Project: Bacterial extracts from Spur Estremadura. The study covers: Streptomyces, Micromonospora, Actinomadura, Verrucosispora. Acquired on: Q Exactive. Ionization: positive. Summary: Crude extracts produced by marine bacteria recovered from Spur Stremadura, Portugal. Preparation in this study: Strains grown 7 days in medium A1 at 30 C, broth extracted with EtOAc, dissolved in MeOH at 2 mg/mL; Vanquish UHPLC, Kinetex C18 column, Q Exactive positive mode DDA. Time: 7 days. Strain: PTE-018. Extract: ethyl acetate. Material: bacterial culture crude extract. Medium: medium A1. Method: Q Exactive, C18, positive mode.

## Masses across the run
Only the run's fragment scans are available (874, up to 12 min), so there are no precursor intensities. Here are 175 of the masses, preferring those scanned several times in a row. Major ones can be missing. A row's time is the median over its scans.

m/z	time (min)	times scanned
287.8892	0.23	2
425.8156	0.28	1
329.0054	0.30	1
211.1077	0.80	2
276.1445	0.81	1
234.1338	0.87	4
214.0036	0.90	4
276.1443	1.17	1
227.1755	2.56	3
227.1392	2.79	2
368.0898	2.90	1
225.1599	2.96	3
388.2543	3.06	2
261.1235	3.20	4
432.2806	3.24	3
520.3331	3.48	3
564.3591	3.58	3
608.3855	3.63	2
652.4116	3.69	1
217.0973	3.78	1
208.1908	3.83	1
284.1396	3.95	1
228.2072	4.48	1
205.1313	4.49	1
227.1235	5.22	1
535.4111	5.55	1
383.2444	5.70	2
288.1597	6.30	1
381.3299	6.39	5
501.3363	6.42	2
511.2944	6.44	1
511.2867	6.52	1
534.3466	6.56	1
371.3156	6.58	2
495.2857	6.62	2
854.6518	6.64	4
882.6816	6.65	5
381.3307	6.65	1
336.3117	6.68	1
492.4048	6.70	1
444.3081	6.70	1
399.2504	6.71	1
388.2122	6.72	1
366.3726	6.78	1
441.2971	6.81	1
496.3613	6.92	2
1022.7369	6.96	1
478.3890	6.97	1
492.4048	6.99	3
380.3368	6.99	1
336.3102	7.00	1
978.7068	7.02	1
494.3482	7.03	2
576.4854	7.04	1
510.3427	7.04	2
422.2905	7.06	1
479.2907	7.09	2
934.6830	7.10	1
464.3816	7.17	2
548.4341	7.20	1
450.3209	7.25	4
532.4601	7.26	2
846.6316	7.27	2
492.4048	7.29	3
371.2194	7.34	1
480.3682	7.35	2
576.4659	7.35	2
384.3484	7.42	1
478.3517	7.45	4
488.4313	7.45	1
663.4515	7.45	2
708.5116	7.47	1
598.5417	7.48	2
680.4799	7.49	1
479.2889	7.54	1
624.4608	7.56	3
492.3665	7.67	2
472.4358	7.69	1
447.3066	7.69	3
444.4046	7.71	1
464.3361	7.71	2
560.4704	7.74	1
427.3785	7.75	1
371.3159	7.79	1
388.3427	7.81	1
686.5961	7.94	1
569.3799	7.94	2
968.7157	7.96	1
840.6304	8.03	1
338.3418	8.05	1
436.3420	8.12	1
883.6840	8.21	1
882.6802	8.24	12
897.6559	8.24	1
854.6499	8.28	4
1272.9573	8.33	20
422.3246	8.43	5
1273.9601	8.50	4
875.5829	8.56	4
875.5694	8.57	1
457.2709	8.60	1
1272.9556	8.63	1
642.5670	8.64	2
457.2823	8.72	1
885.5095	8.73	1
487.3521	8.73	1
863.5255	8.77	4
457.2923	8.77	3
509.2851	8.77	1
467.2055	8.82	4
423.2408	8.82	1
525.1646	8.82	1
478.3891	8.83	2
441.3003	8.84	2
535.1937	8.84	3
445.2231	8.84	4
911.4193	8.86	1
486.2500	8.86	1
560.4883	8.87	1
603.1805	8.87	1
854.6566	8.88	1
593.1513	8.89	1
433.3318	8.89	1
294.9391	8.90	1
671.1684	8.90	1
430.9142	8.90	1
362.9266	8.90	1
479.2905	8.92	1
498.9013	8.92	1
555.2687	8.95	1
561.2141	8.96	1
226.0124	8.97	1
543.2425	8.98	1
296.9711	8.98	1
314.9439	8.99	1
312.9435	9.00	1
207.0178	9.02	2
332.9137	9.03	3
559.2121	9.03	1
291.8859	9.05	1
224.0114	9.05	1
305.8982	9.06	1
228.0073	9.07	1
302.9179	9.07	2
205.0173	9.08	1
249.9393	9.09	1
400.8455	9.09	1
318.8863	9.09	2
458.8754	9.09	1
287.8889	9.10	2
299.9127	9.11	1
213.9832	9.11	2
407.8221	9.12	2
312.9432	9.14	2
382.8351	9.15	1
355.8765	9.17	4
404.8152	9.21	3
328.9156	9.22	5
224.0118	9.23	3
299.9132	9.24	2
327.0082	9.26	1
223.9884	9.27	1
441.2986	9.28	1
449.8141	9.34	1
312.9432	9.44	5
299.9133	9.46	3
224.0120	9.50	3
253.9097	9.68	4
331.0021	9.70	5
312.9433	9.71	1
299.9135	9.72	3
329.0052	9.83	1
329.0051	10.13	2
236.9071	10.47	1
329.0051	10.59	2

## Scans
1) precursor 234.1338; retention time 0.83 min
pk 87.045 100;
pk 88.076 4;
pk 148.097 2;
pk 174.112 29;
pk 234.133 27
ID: [M+H]+ of C10H19NO5; best candidate, uncertain: 2-[2-acetyloxyethyl(2-hydroxyethyl)amino]ethyl acetate, CC(=O)OCCN(CCO)CCOC(C)=O. Class: Carboxylic acids and derivatives.
Possible structures for C10H19NO5 [M+H]+ (probability): 2-[2-acetyloxyethyl(2-hydroxyethyl)amino]ethyl acetate, CC(=O)OCCN(CCO)CCOC(C)=O 0.64 | other 0.36
Peak assignments: 87.045 C4H7O2+ | 174.112 C8H16NO3+ (C2H4O2 lost) | 234.133 C10H20NO5+ (precursor)

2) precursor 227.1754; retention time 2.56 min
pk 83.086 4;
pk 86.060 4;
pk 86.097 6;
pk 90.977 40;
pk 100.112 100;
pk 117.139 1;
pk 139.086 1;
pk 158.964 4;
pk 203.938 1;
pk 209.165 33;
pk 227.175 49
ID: [M+H]+ of C12H22N2O2; best candidate, uncertain: 1,8-diazacyclotetradecane-2,7-dione, O=C1CCCCC(=O)NCCCCCCN1.
Possible structures for C12H22N2O2 [M+H]+ (probability): 1,8-diazacyclotetradecane-2,7-dione, O=C1CCCCC(=O)NCCCCCCN1 0.65 | other 0.35
Peak assignments: 86.097 C5H12N+ | 100.112 C6H14N+ | 209.165 C12H21N2O+ (H2O lost) | 227.175 C12H23N2O2+ (precursor)

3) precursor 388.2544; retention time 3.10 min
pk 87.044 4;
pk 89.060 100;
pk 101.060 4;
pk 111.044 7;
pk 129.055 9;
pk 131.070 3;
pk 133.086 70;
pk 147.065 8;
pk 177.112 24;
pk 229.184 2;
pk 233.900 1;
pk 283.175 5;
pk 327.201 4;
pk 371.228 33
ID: Likely Octaethylene glycol, OCCOCCOCCOCCOCCOCCOCCOCCO (C16H34O9, [M+NH4]+). Class: Organooxygen compounds.
Possible structures for C16H34O9 [M+NH4]+ (probability): Octaethylene glycol, OCCOCCOCCOCCOCCOCCOCCOCCO 0.90 | other 0.10
Peak assignments: 87.044 C4H7O2+ | 89.060 C4H9O2+ | 111.044 C6H7O2+ | 129.055 C6H9O3+ | 133.086 C6H13O3+ | 147.065 C6H11O4+ | 177.112 C8H17O4+ | 371.228 C16H35O9+ (NH3 lost)

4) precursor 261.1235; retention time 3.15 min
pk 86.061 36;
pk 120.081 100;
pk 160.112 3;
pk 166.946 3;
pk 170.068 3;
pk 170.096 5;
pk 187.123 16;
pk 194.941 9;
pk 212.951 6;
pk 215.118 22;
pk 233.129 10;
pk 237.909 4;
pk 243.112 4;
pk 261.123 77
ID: Formula C14H16N2O3, ion [M+H]+. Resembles cyclo(-L-Phe-D-6-Hyp) (N1C(=O)C2(O)CCCN2C(=O)C1Cc1ccccc1) but not peak for peak; possibly an isomer. Class: Organic acids and derivatives > Carboxylic acids and derivatives.
Peak assignments: 86.061 C4H8NO+ | 120.081 C8H10N+ | 160.112 C11H14N+ | 170.096 C12H12N+ (C2H5NO3 lost) | 187.123 C12H15N2+ (C2H2O3 lost) | 215.118 C13H15N2O+ (CH2O2 lost) | 261.123 C14H17N2O3+ (precursor)

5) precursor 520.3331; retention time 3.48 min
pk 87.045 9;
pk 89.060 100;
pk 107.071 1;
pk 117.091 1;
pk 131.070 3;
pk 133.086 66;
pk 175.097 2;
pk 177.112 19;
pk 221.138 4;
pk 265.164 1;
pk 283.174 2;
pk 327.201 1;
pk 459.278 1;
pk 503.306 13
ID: Level 2: undecaethylene glycol | C22H46O12 | [M+NH4]+ | O(CCOCCO)CCOCCOCCOCCOCCOCCOCCOCCOCCO Isomers are not excluded. Compound class: Organic oxygen compounds > Organooxygen compounds.
Peak assignments: 87.045 C4H7O2+ | 89.060 C4H9O2+ | 131.070 C6H11O3+ | 133.086 C6H13O3+ | 175.097 C8H15O4+ | 177.112 C8H17O4+

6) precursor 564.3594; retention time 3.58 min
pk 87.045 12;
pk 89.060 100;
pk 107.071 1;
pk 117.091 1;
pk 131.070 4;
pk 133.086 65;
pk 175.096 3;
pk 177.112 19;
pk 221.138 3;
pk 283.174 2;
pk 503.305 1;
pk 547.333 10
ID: dodecaethylene glycol, C24H50O13, [M+NH4]+, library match (level 2). SMILES OCCOCCOCCOCCOCCOCCOCCOCCOCCOCCOCCOCCO A positional isomer or stereoisomer could give the same spectrum. (Organooxygen compounds).
Peak assignments: 87.045 C4H7O2+ | 89.060 C4H9O2+ | 117.091 C6H13O2+ | 131.070 C6H11O3+ | 133.086 C6H13O3+ | 175.096 C8H15O4+ | 177.112 C8H17O4+ | 547.333 C24H51O13+ (NH3 lost)

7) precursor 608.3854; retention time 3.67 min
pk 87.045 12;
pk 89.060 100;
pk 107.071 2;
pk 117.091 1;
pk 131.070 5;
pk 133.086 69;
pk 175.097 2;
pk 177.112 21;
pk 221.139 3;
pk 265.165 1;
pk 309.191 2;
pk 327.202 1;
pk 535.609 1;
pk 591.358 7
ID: Level 3: C26H54O14 | [M+NH4]+ | HO-PEG13-OH or isomer | OCCOCCOCCOCCOCCOCCOCCOCCOCCOCCOCCOCCOCCO.
Peak assignments: 87.045 C4H7O2+ | 89.060 C4H9O2+ | 117.091 C6H13O2+ | 133.086 C6H13O3+ | 177.112 C8H17O4+ | 221.139 C10H21O5+ | 265.165 C12H25O6+ | 309.191 C14H29O7+

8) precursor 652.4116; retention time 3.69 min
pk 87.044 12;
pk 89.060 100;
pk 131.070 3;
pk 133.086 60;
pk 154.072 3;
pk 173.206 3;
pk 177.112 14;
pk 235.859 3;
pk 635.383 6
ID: Level 3: C28H58O15 | [M+NH4]+ | HO-PEG14-OH or isomer | OCCOCCOCCOCCOCCOCCOCCOCCOCCOCCOCCOCCOCCOCCO.
Peak assignments: 87.044 C4H7O2+ | 89.060 C4H9O2+ | 131.070 C6H11O3+ | 133.086 C6H13O3+ | 177.112 C8H17O4+

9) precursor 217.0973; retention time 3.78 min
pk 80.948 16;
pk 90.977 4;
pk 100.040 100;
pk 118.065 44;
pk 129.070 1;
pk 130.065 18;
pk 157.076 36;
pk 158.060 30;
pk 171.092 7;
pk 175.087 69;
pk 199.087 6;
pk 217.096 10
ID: [M+H]+ of C12H12N2O2; best candidate, uncertain: N-Acetyl-beta-oxotryptamine, CC(=O)NCC(=O)c1c[nH]c2ccccc12.
Possible structures for C12H12N2O2 [M+H]+ (probability): N-Acetyl-beta-oxotryptamine, CC(=O)NCC(=O)c1c[nH]c2ccccc12 0.70 | N-[(1S)-1-(1H-indol-3-yl)-2-oxoethyl]acetamide, CC(=O)NC(C=O)c1c[nH]c2ccccc12 0.04 | other 0.26
Peak assignments: 100.040 C4H6NO2+ | 118.065 C8H8N+ (C4H5NO2 lost) | 130.065 C9H8N+ (C3H5NO2 lost) | 157.076 C10H9N2+ (C2H4O2 lost) | 158.060 C10H8NO+ (C2H5NO lost) | 171.092 C11H11N2+ (CH2O2 lost) | 175.087 C10H11N2O+ (C2H2O lost) | 199.087 C12H11N2O+ (H2O lost) | 217.096 C12H13N2O2+ (precursor)

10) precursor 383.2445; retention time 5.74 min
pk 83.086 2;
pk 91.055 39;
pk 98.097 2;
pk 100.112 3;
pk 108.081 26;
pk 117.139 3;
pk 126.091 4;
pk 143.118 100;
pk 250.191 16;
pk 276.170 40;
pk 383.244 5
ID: Likely 1-benzyl-3-[6-(benzylcarbamoylamino)hexyl]urea, O=C(NCCCCCCNC(=O)NCc1ccccc1)NCc1ccccc1 (C22H30N4O2, [M+H]+). Class: Benzene and substituted derivatives.
Possible structures for C22H30N4O2 [M+H]+ (probability): 1-benzyl-3-[6-(benzylcarbamoylamino)hexyl]urea, O=C(NCCCCCCNC(=O)NCc1ccccc1)NCc1ccccc1 0.74 | other 0.26
Peak assignments: 91.055 C7H7+ benzyl/tropylium | 108.081 C7H10N+ | 126.091 C7H12NO+ | 143.118 C7H15N2O+ | 250.191 C14H24N3O+ | 383.244 C22H31N4O2+ (precursor)

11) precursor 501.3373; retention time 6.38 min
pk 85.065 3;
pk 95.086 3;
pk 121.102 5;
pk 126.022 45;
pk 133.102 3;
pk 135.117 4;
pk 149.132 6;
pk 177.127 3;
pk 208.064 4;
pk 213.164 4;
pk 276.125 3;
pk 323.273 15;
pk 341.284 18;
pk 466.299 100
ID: Likely Taurolithocholic acid, CC(CCC(=O)NCCS(=O)(=O)O)C1CCC2C3CCC4CC(O)CCC4(C)C3CCC12C (C26H45NO5S, [M+NH4]+). Class: Steroids and steroid derivatives.
Possible structures for C26H45NO5S [M+NH4]+ (probability): Taurolithocholic acid, CC(CCC(=O)NCCS(=O)(=O)O)C1CCC2C3CCC4CC(O)CCC4(C)C3CCC12C 0.73 | other 0.27
Peak assignments: 121.102 C9H13+ | 126.022 C2H8NO3S+ | 135.117 C10H15+ | 149.132 C11H17+ | 323.273 C24H35+ | 341.284 C24H37O+ | 466.299 C26H44NO4S+ (H2O + NH3 lost)

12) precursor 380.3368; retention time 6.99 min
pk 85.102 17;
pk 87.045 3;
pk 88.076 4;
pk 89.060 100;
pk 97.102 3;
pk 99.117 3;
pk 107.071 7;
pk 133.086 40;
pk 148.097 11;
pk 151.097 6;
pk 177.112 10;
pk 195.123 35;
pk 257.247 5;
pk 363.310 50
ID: Likely 3,6,9,12-Tetraoxatetracosan-1-ol, CCCCCCCCCCCCOCCOCCOCCOCCO or a close isomer (C20H42O5, [M+NH4]+). Class: Organooxygen compounds.
Peak assignments: 85.102 C6H13+ | 107.071 C4H11O3+ | 151.097 C6H15O4+ | 195.123 C8H19O5+

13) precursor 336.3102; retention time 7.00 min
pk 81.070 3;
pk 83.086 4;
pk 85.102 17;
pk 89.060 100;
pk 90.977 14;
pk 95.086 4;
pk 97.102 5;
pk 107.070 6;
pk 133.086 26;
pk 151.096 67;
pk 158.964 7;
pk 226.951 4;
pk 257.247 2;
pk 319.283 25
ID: Tentatively Triethylene Glycol Monododecyl Ether, CCCCCCCCCCCCOCCOCCOCCO or a related isomer (C18H38O4, [M+NH4]+). Class: Organooxygen compounds.
Peak assignments: 83.086 C6H11+ | 85.102 C6H13+ | 97.102 C7H13+ | 107.070 C4H11O3+ | 151.096 C6H15O4+

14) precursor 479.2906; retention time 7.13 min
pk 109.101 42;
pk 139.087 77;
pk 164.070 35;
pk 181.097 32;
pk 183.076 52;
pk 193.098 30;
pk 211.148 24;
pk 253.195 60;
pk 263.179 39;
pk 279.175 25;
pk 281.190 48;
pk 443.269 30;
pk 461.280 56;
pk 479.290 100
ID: Likely Ikarugamycin, CCC1C(C)CC2C1C=CC1C3CC=CC(=O)NCCCc4[nH]c(O)c(c4O)C(=O)C=CC3CC12 (C29H38N2O4, [M+H]+).
Possible structures for C29H38N2O4 [M+H]+ (probability): Ikarugamycin, CCC1C(C)CC2C1C=CC1C3CC=CC(=O)NCCCc4[nH]c(O)c(c4O)C(=O)C=CC3CC12 0.83 | pactamide C, CCC1CC2CC3C=CC=CC(=O)NCCCC4NC(=O)C(=C4O)C(=O)C=CC=CCC3C2C1C 0.05 | other 0.12
Peak assignments: 109.101 C8H13+ | 139.087 C7H11N2O+ | 164.070 C9H10NO2+ | 181.097 C9H13N2O2+ | 183.076 C8H11N2O3+ | 193.098 C10H13N2O2+ | 211.148 C16H19+ | 279.175 C20H23O+ | 443.269 C29H35N2O2+ (2 H2O lost) | 479.290 C29H39N2O4+ (precursor)

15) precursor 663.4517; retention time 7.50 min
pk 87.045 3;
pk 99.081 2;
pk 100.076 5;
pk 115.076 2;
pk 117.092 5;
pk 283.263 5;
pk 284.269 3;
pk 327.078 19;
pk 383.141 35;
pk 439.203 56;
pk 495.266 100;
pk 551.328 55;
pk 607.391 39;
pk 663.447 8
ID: Putatively Tris(2,4-di-tert-butylphenyl)phosphate (C42H63O4P, [M+H]+): CC(C)(C)c1ccc(OP(=O)(Oc2ccc(C(C)(C)C)cc2C(C)(C)C)Oc2ccc(C(C)(C)C)cc2C(C)(C)C)c(C(C)(C)C)c1 Regioisomers cannot be ruled out by MS2. Belongs to Organic phosphoric acids and derivatives.
Peak assignments: 383.141 C22H24O4P+ | 495.266 C30H40O4P+

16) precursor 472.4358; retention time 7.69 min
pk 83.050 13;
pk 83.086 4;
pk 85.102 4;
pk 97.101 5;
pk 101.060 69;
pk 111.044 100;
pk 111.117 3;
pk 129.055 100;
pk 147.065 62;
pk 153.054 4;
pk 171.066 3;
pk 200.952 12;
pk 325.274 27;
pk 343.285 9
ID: Tentatively 4-dodecanoyloxybutyl dodecanoate, CCCCCCCCCCCC(=O)OCCCCOC(=O)CCCCCCCCCCC or a related isomer (C28H54O4, [M+NH4]+). Class: Fatty Acyls.
Peak assignments: 83.050 C5H7O+ | 85.102 C6H13+ | 97.101 C7H13+ | 101.060 C5H9O2+ | 111.044 C6H7O2+ | 129.055 C6H9O3+ | 147.065 C6H11O4+ | 343.285 C20H39O4+

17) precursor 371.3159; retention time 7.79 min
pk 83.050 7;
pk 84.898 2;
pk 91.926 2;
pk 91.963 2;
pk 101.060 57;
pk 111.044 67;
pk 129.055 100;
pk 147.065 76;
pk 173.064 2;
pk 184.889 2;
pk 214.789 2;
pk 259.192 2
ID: C22H42O4, seen as [M+H]+. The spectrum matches Di(2-ethylhexyl) adipate, CCCCC(CC)COC(=O)CCCCC(=O)OCC(CC)CCCC (MSI level 2). (Lipids and lipid-like molecules / Fatty Acyls).
Peak assignments: 83.050 C5H7O+ | 101.060 C5H9O2+ | 111.044 C6H7O2+ | 129.055 C6H9O3+ | 147.065 C6H11O4+ | 259.192 C14H27O4+

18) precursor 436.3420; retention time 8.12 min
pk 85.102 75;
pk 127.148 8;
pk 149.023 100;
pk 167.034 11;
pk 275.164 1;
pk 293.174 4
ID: Likely Diisononyl phthalate, CC(C)CCCCCCOC(=O)c1ccccc1C(=O)OCCCCCCC(C)C or a close isomer (C26H42O4, [M+NH4]+). Class: Benzene and substituted derivatives.
Peak assignments: 85.102 C6H13+ | 127.148 C9H19+ | 149.023 C8H5O3+ | 167.034 C8H7O4+

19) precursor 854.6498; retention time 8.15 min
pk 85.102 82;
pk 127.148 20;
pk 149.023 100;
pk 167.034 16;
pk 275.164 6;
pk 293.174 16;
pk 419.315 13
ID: Tentatively Diisononyl phthalate, CC(C)CCCCCCOC(=O)c1ccccc1C(=O)OCCCCCCC(C)C or a related isomer (C26H42O4, [2M+NH4]+). Class: Benzene and substituted derivatives. Another ion of the same compound would help confirm this.
Peak assignments: 85.102 C6H13+ | 127.148 C9H19+ | 149.023 C8H5O3+ | 167.034 C8H7O4+

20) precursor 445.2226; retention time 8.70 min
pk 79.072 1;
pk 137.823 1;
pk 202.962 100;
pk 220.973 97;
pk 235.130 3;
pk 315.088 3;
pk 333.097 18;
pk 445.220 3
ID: Best structure, with high confidence: Docusate, CCCCC(CC)COC(=O)CC(C(=O)OCC(CC)CCCC)S(=O)(=O)O (C20H38O7S, [M+Na]+). Class: Fatty Acyls.
Possible structures for C20H38O7S [M+Na]+ (probability): Docusate, CCCCC(CC)COC(=O)CC(C(=O)OCC(CC)CCCC)S(=O)(=O)O 0.90 | other 0.10
Peak assignments: 202.962 C4H4NaO6S+ | 220.973 C4H6NaO7S+ | 445.220 C20H38NaO7S+ (precursor)

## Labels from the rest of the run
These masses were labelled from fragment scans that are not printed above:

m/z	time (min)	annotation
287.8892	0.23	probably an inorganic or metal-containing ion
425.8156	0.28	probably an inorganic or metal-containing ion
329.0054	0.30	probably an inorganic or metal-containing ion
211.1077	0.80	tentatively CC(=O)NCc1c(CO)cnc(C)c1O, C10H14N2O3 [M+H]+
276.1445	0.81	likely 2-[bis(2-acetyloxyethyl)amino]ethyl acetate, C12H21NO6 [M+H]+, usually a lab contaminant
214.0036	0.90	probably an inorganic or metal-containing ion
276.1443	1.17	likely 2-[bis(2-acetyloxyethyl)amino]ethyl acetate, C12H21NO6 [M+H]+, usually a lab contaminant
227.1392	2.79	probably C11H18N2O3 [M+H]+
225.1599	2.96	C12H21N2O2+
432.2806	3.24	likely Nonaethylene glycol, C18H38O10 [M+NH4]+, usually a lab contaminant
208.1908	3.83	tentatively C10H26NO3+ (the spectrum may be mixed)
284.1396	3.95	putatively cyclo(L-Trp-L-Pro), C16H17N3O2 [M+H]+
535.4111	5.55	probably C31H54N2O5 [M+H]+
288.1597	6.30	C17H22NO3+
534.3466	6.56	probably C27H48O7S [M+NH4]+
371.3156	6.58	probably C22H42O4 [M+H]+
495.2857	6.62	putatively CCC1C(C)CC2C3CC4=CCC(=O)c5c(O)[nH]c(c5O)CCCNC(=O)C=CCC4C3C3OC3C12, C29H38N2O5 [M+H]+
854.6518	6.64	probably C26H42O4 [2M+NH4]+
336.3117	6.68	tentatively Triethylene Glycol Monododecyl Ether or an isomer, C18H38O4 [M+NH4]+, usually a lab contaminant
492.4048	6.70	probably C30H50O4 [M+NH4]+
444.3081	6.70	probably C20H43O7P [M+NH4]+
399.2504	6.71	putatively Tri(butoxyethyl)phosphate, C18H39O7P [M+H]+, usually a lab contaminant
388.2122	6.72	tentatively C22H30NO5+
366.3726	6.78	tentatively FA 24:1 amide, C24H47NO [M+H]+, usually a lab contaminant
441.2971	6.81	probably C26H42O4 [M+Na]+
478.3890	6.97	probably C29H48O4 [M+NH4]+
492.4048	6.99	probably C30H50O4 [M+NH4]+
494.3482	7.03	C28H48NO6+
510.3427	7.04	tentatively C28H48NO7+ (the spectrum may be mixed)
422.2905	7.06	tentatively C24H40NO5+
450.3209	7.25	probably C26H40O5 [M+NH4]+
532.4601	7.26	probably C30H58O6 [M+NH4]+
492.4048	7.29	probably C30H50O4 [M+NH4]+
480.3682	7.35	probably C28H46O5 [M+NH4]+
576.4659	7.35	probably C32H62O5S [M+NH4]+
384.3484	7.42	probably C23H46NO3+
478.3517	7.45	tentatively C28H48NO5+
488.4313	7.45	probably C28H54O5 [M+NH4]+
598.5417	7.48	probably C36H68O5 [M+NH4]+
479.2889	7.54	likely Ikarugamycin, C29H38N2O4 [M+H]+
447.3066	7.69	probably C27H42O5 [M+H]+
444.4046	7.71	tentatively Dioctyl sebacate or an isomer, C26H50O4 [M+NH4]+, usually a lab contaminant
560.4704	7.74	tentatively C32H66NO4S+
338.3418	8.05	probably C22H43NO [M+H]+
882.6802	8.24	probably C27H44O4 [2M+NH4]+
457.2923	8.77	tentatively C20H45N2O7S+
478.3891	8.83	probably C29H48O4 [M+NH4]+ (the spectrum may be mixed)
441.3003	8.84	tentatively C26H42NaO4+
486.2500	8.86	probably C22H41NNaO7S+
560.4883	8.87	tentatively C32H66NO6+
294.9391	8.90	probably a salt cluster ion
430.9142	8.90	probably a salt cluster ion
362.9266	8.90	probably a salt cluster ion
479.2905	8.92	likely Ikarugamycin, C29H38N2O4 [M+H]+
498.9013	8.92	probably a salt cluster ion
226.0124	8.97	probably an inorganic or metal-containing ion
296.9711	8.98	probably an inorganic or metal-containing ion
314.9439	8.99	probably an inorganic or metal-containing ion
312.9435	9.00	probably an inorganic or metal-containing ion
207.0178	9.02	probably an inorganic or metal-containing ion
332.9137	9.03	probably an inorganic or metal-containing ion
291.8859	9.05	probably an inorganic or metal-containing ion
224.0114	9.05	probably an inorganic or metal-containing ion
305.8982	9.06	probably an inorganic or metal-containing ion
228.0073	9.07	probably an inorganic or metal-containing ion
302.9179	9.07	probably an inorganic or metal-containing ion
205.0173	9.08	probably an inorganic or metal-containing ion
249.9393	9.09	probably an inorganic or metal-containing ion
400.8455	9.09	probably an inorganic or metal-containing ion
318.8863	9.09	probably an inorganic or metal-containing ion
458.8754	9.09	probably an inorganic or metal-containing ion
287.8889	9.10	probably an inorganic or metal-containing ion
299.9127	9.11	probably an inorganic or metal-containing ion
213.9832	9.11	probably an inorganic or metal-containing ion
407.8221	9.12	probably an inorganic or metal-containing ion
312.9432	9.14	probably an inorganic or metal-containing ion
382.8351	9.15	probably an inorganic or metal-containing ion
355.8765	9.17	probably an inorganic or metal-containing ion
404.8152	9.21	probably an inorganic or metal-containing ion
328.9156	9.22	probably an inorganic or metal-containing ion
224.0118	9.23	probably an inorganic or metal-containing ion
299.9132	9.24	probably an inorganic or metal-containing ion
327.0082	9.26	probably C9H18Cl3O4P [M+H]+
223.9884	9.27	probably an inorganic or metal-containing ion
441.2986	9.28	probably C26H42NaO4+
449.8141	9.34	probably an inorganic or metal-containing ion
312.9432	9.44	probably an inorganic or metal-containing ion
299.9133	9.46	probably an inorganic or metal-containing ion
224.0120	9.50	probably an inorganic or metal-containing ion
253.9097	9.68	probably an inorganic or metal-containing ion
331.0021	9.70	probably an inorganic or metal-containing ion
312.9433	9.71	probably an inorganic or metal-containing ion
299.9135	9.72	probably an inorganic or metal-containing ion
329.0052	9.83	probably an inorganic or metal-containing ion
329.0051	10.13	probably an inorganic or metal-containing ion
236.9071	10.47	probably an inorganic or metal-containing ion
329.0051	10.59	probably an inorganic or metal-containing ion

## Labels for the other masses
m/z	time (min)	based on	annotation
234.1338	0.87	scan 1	tentatively 2-[2-acetyloxyethyl(2-hydroxyethyl)amino]ethyl acetate, C10H19NO5 [M+H]+
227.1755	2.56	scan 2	tentatively 1,8-diazacyclotetradecane-2,7-dione, C12H22N2O2 [M+H]+, usually a lab contaminant
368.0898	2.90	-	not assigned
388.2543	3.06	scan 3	likely Octaethylene glycol, C16H34O9 [M+NH4]+, usually a lab contaminant
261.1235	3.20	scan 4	tentatively cyclo(-L-Phe-D-6-Hyp) or an isomer, C14H16N2O3 [M+H]+
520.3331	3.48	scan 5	putatively undecaethylene glycol, C22H46O12 [M+NH4]+, usually a lab contaminant
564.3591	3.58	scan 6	putatively dodecaethylene glycol, C24H50O13 [M+NH4]+, usually a lab contaminant
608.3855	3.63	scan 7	tentatively HO-PEG13-OH or an isomer, C26H54O14 [M+NH4]+, usually a lab contaminant
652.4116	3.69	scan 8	tentatively HO-PEG14-OH or an isomer, C28H58O15 [M+NH4]+, usually a lab contaminant
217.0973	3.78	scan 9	tentatively N-Acetyl-beta-oxotryptamine, C12H12N2O2 [M+H]+
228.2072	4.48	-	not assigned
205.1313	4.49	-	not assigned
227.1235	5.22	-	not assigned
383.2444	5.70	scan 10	likely 1-benzyl-3-[6-(benzylcarbamoylamino)hexyl]urea, C22H30N4O2 [M+H]+, usually a lab contaminant
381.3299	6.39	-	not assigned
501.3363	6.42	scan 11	likely Taurolithocholic acid, C26H45NO5S [M+NH4]+
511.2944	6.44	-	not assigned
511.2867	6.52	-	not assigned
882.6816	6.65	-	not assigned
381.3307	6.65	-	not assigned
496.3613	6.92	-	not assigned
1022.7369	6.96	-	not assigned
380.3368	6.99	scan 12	likely 3,6,9,12-Tetraoxatetracosan-1-ol or an isomer, C20H42O5 [M+NH4]+, usually a lab contaminant
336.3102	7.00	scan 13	tentatively Triethylene Glycol Monododecyl Ether or an isomer, C18H38O4 [M+NH4]+, usually a lab contaminant
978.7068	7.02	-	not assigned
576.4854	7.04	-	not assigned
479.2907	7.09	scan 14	likely Ikarugamycin, C29H38N2O4 [M+H]+
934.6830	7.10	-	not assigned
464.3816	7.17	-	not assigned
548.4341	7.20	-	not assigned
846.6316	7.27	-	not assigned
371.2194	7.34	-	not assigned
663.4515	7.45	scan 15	putatively Tris(2,4-di-tert-butylphenyl)phosphate, C42H63O4P [M+H]+, usually a lab contaminant
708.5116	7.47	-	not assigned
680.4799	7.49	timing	probably [M+NH4]+ of the molecule that gives 663.4515 (putatively Tris(2,4-di-tert-butylphenyl)phosphate), usually a lab contaminant
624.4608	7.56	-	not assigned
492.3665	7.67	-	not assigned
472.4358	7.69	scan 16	tentatively 4-dodecanoyloxybutyl dodecanoate or an isomer, C28H54O4 [M+NH4]+, usually a lab contaminant
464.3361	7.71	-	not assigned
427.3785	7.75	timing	probably [M+H]+ of the molecule that gives 444.4046 (tentatively Dioctyl sebacate or an isomer), usually a lab contaminant
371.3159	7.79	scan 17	putatively Di(2-ethylhexyl) adipate, C22H42O4 [M+H]+, usually a lab contaminant
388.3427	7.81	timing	probably [M+NH4]+ of the molecule that gives 371.3159 (putatively Di(2-ethylhexyl) adipate), usually a lab contaminant
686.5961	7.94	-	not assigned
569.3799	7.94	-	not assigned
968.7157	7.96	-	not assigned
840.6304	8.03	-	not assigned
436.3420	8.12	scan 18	likely Diisononyl phthalate or an isomer, C26H42O4 [M+NH4]+, usually a lab contaminant
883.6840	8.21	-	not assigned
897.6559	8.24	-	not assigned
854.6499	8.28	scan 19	tentatively Diisononyl phthalate or an isomer, C26H42O4 [2M+NH4]+, usually a lab contaminant
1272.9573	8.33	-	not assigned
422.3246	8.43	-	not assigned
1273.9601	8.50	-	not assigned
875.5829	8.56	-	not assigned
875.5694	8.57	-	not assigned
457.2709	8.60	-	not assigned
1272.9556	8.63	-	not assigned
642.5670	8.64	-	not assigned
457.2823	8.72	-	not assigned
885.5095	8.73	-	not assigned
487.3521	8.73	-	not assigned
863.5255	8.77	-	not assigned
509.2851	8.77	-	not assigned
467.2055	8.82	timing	probably [M+2Na-H]+ of the molecule that gives 445.2231 (Docusate), usually a lab contaminant
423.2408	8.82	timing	probably [M+H]+ of the molecule that gives 445.2231 (Docusate), usually a lab contaminant
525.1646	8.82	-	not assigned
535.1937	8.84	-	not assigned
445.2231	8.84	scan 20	Docusate, C20H38O7S [M+Na]+, usually a lab contaminant
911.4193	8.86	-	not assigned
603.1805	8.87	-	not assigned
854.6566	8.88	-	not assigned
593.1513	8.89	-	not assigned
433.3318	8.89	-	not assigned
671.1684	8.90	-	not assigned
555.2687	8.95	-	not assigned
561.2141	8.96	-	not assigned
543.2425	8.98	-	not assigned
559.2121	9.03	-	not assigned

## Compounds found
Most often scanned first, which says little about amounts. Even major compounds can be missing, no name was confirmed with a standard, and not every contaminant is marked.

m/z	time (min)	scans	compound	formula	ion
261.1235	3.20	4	tentatively cyclo(-L-Phe-D-6-Hyp) or an isomer	C14H16N2O3	[M+H]+
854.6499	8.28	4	tentatively Diisononyl phthalate or an isomer, usually a lab contaminant	C26H42O4	[2M+NH4]+
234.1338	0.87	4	tentatively 2-[2-acetyloxyethyl(2-hydroxyethyl)amino]ethyl acetate	C10H19NO5	[M+H]+
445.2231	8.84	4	Docusate, usually a lab contaminant	C20H38O7S	[M+Na]+
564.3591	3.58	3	putatively dodecaethylene glycol, usually a lab contaminant	C24H50O13	[M+NH4]+
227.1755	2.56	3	tentatively 1,8-diazacyclotetradecane-2,7-dione, usually a lab contaminant	C12H22N2O2	[M+H]+
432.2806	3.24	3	likely Nonaethylene glycol, usually a lab contaminant	C18H38O10	[M+NH4]+
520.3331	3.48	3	putatively undecaethylene glycol, usually a lab contaminant	C22H46O12	[M+NH4]+
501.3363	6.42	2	likely Taurolithocholic acid	C26H45NO5S	[M+NH4]+
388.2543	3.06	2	likely Octaethylene glycol, usually a lab contaminant	C16H34O9	[M+NH4]+
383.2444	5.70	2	likely 1-benzyl-3-[6-(benzylcarbamoylamino)hexyl]urea, usually a lab contaminant	C22H30N4O2	[M+H]+
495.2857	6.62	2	putatively CCC1C(C)CC2C3CC4=CCC(=O)c5c(O)[nH]c(c5O)CCCNC(=O)C=CCC4C3C3OC3C12	C29H38N2O5	[M+H]+
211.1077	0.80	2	tentatively CC(=O)NCc1c(CO)cnc(C)c1O	C10H14N2O3	[M+H]+
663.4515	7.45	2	putatively Tris(2,4-di-tert-butylphenyl)phosphate, usually a lab contaminant	C42H63O4P	[M+H]+
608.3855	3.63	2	tentatively HO-PEG13-OH or an isomer, usually a lab contaminant	C26H54O14	[M+NH4]+
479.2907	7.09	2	likely Ikarugamycin	C29H38N2O4	[M+H]+
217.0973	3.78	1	tentatively N-Acetyl-beta-oxotryptamine	C12H12N2O2	[M+H]+
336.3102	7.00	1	tentatively Triethylene Glycol Monododecyl Ether or an isomer, usually a lab contaminant	C18H38O4	[M+NH4]+
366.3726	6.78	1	tentatively FA 24:1 amide, usually a lab contaminant	C24H47NO	[M+H]+
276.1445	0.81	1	likely 2-[bis(2-acetyloxyethyl)amino]ethyl acetate, usually a lab contaminant	C12H21NO6	[M+H]+
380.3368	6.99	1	likely 3,6,9,12-Tetraoxatetracosan-1-ol or an isomer, usually a lab contaminant	C20H42O5	[M+NH4]+
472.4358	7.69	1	tentatively 4-dodecanoyloxybutyl dodecanoate or an isomer, usually a lab contaminant	C28H54O4	[M+NH4]+
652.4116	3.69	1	tentatively HO-PEG14-OH or an isomer, usually a lab contaminant	C28H58O15	[M+NH4]+
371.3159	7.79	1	putatively Di(2-ethylhexyl) adipate, usually a lab contaminant	C22H42O4	[M+H]+
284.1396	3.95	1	putatively cyclo(L-Trp-L-Pro)	C16H17N3O2	[M+H]+
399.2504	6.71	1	putatively Tri(butoxyethyl)phosphate, usually a lab contaminant	C18H39O7P	[M+H]+
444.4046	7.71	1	tentatively Dioctyl sebacate or an isomer, usually a lab contaminant	C26H50O4	[M+NH4]+
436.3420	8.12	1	likely Diisononyl phthalate or an isomer, usually a lab contaminant	C26H42O4	[M+NH4]+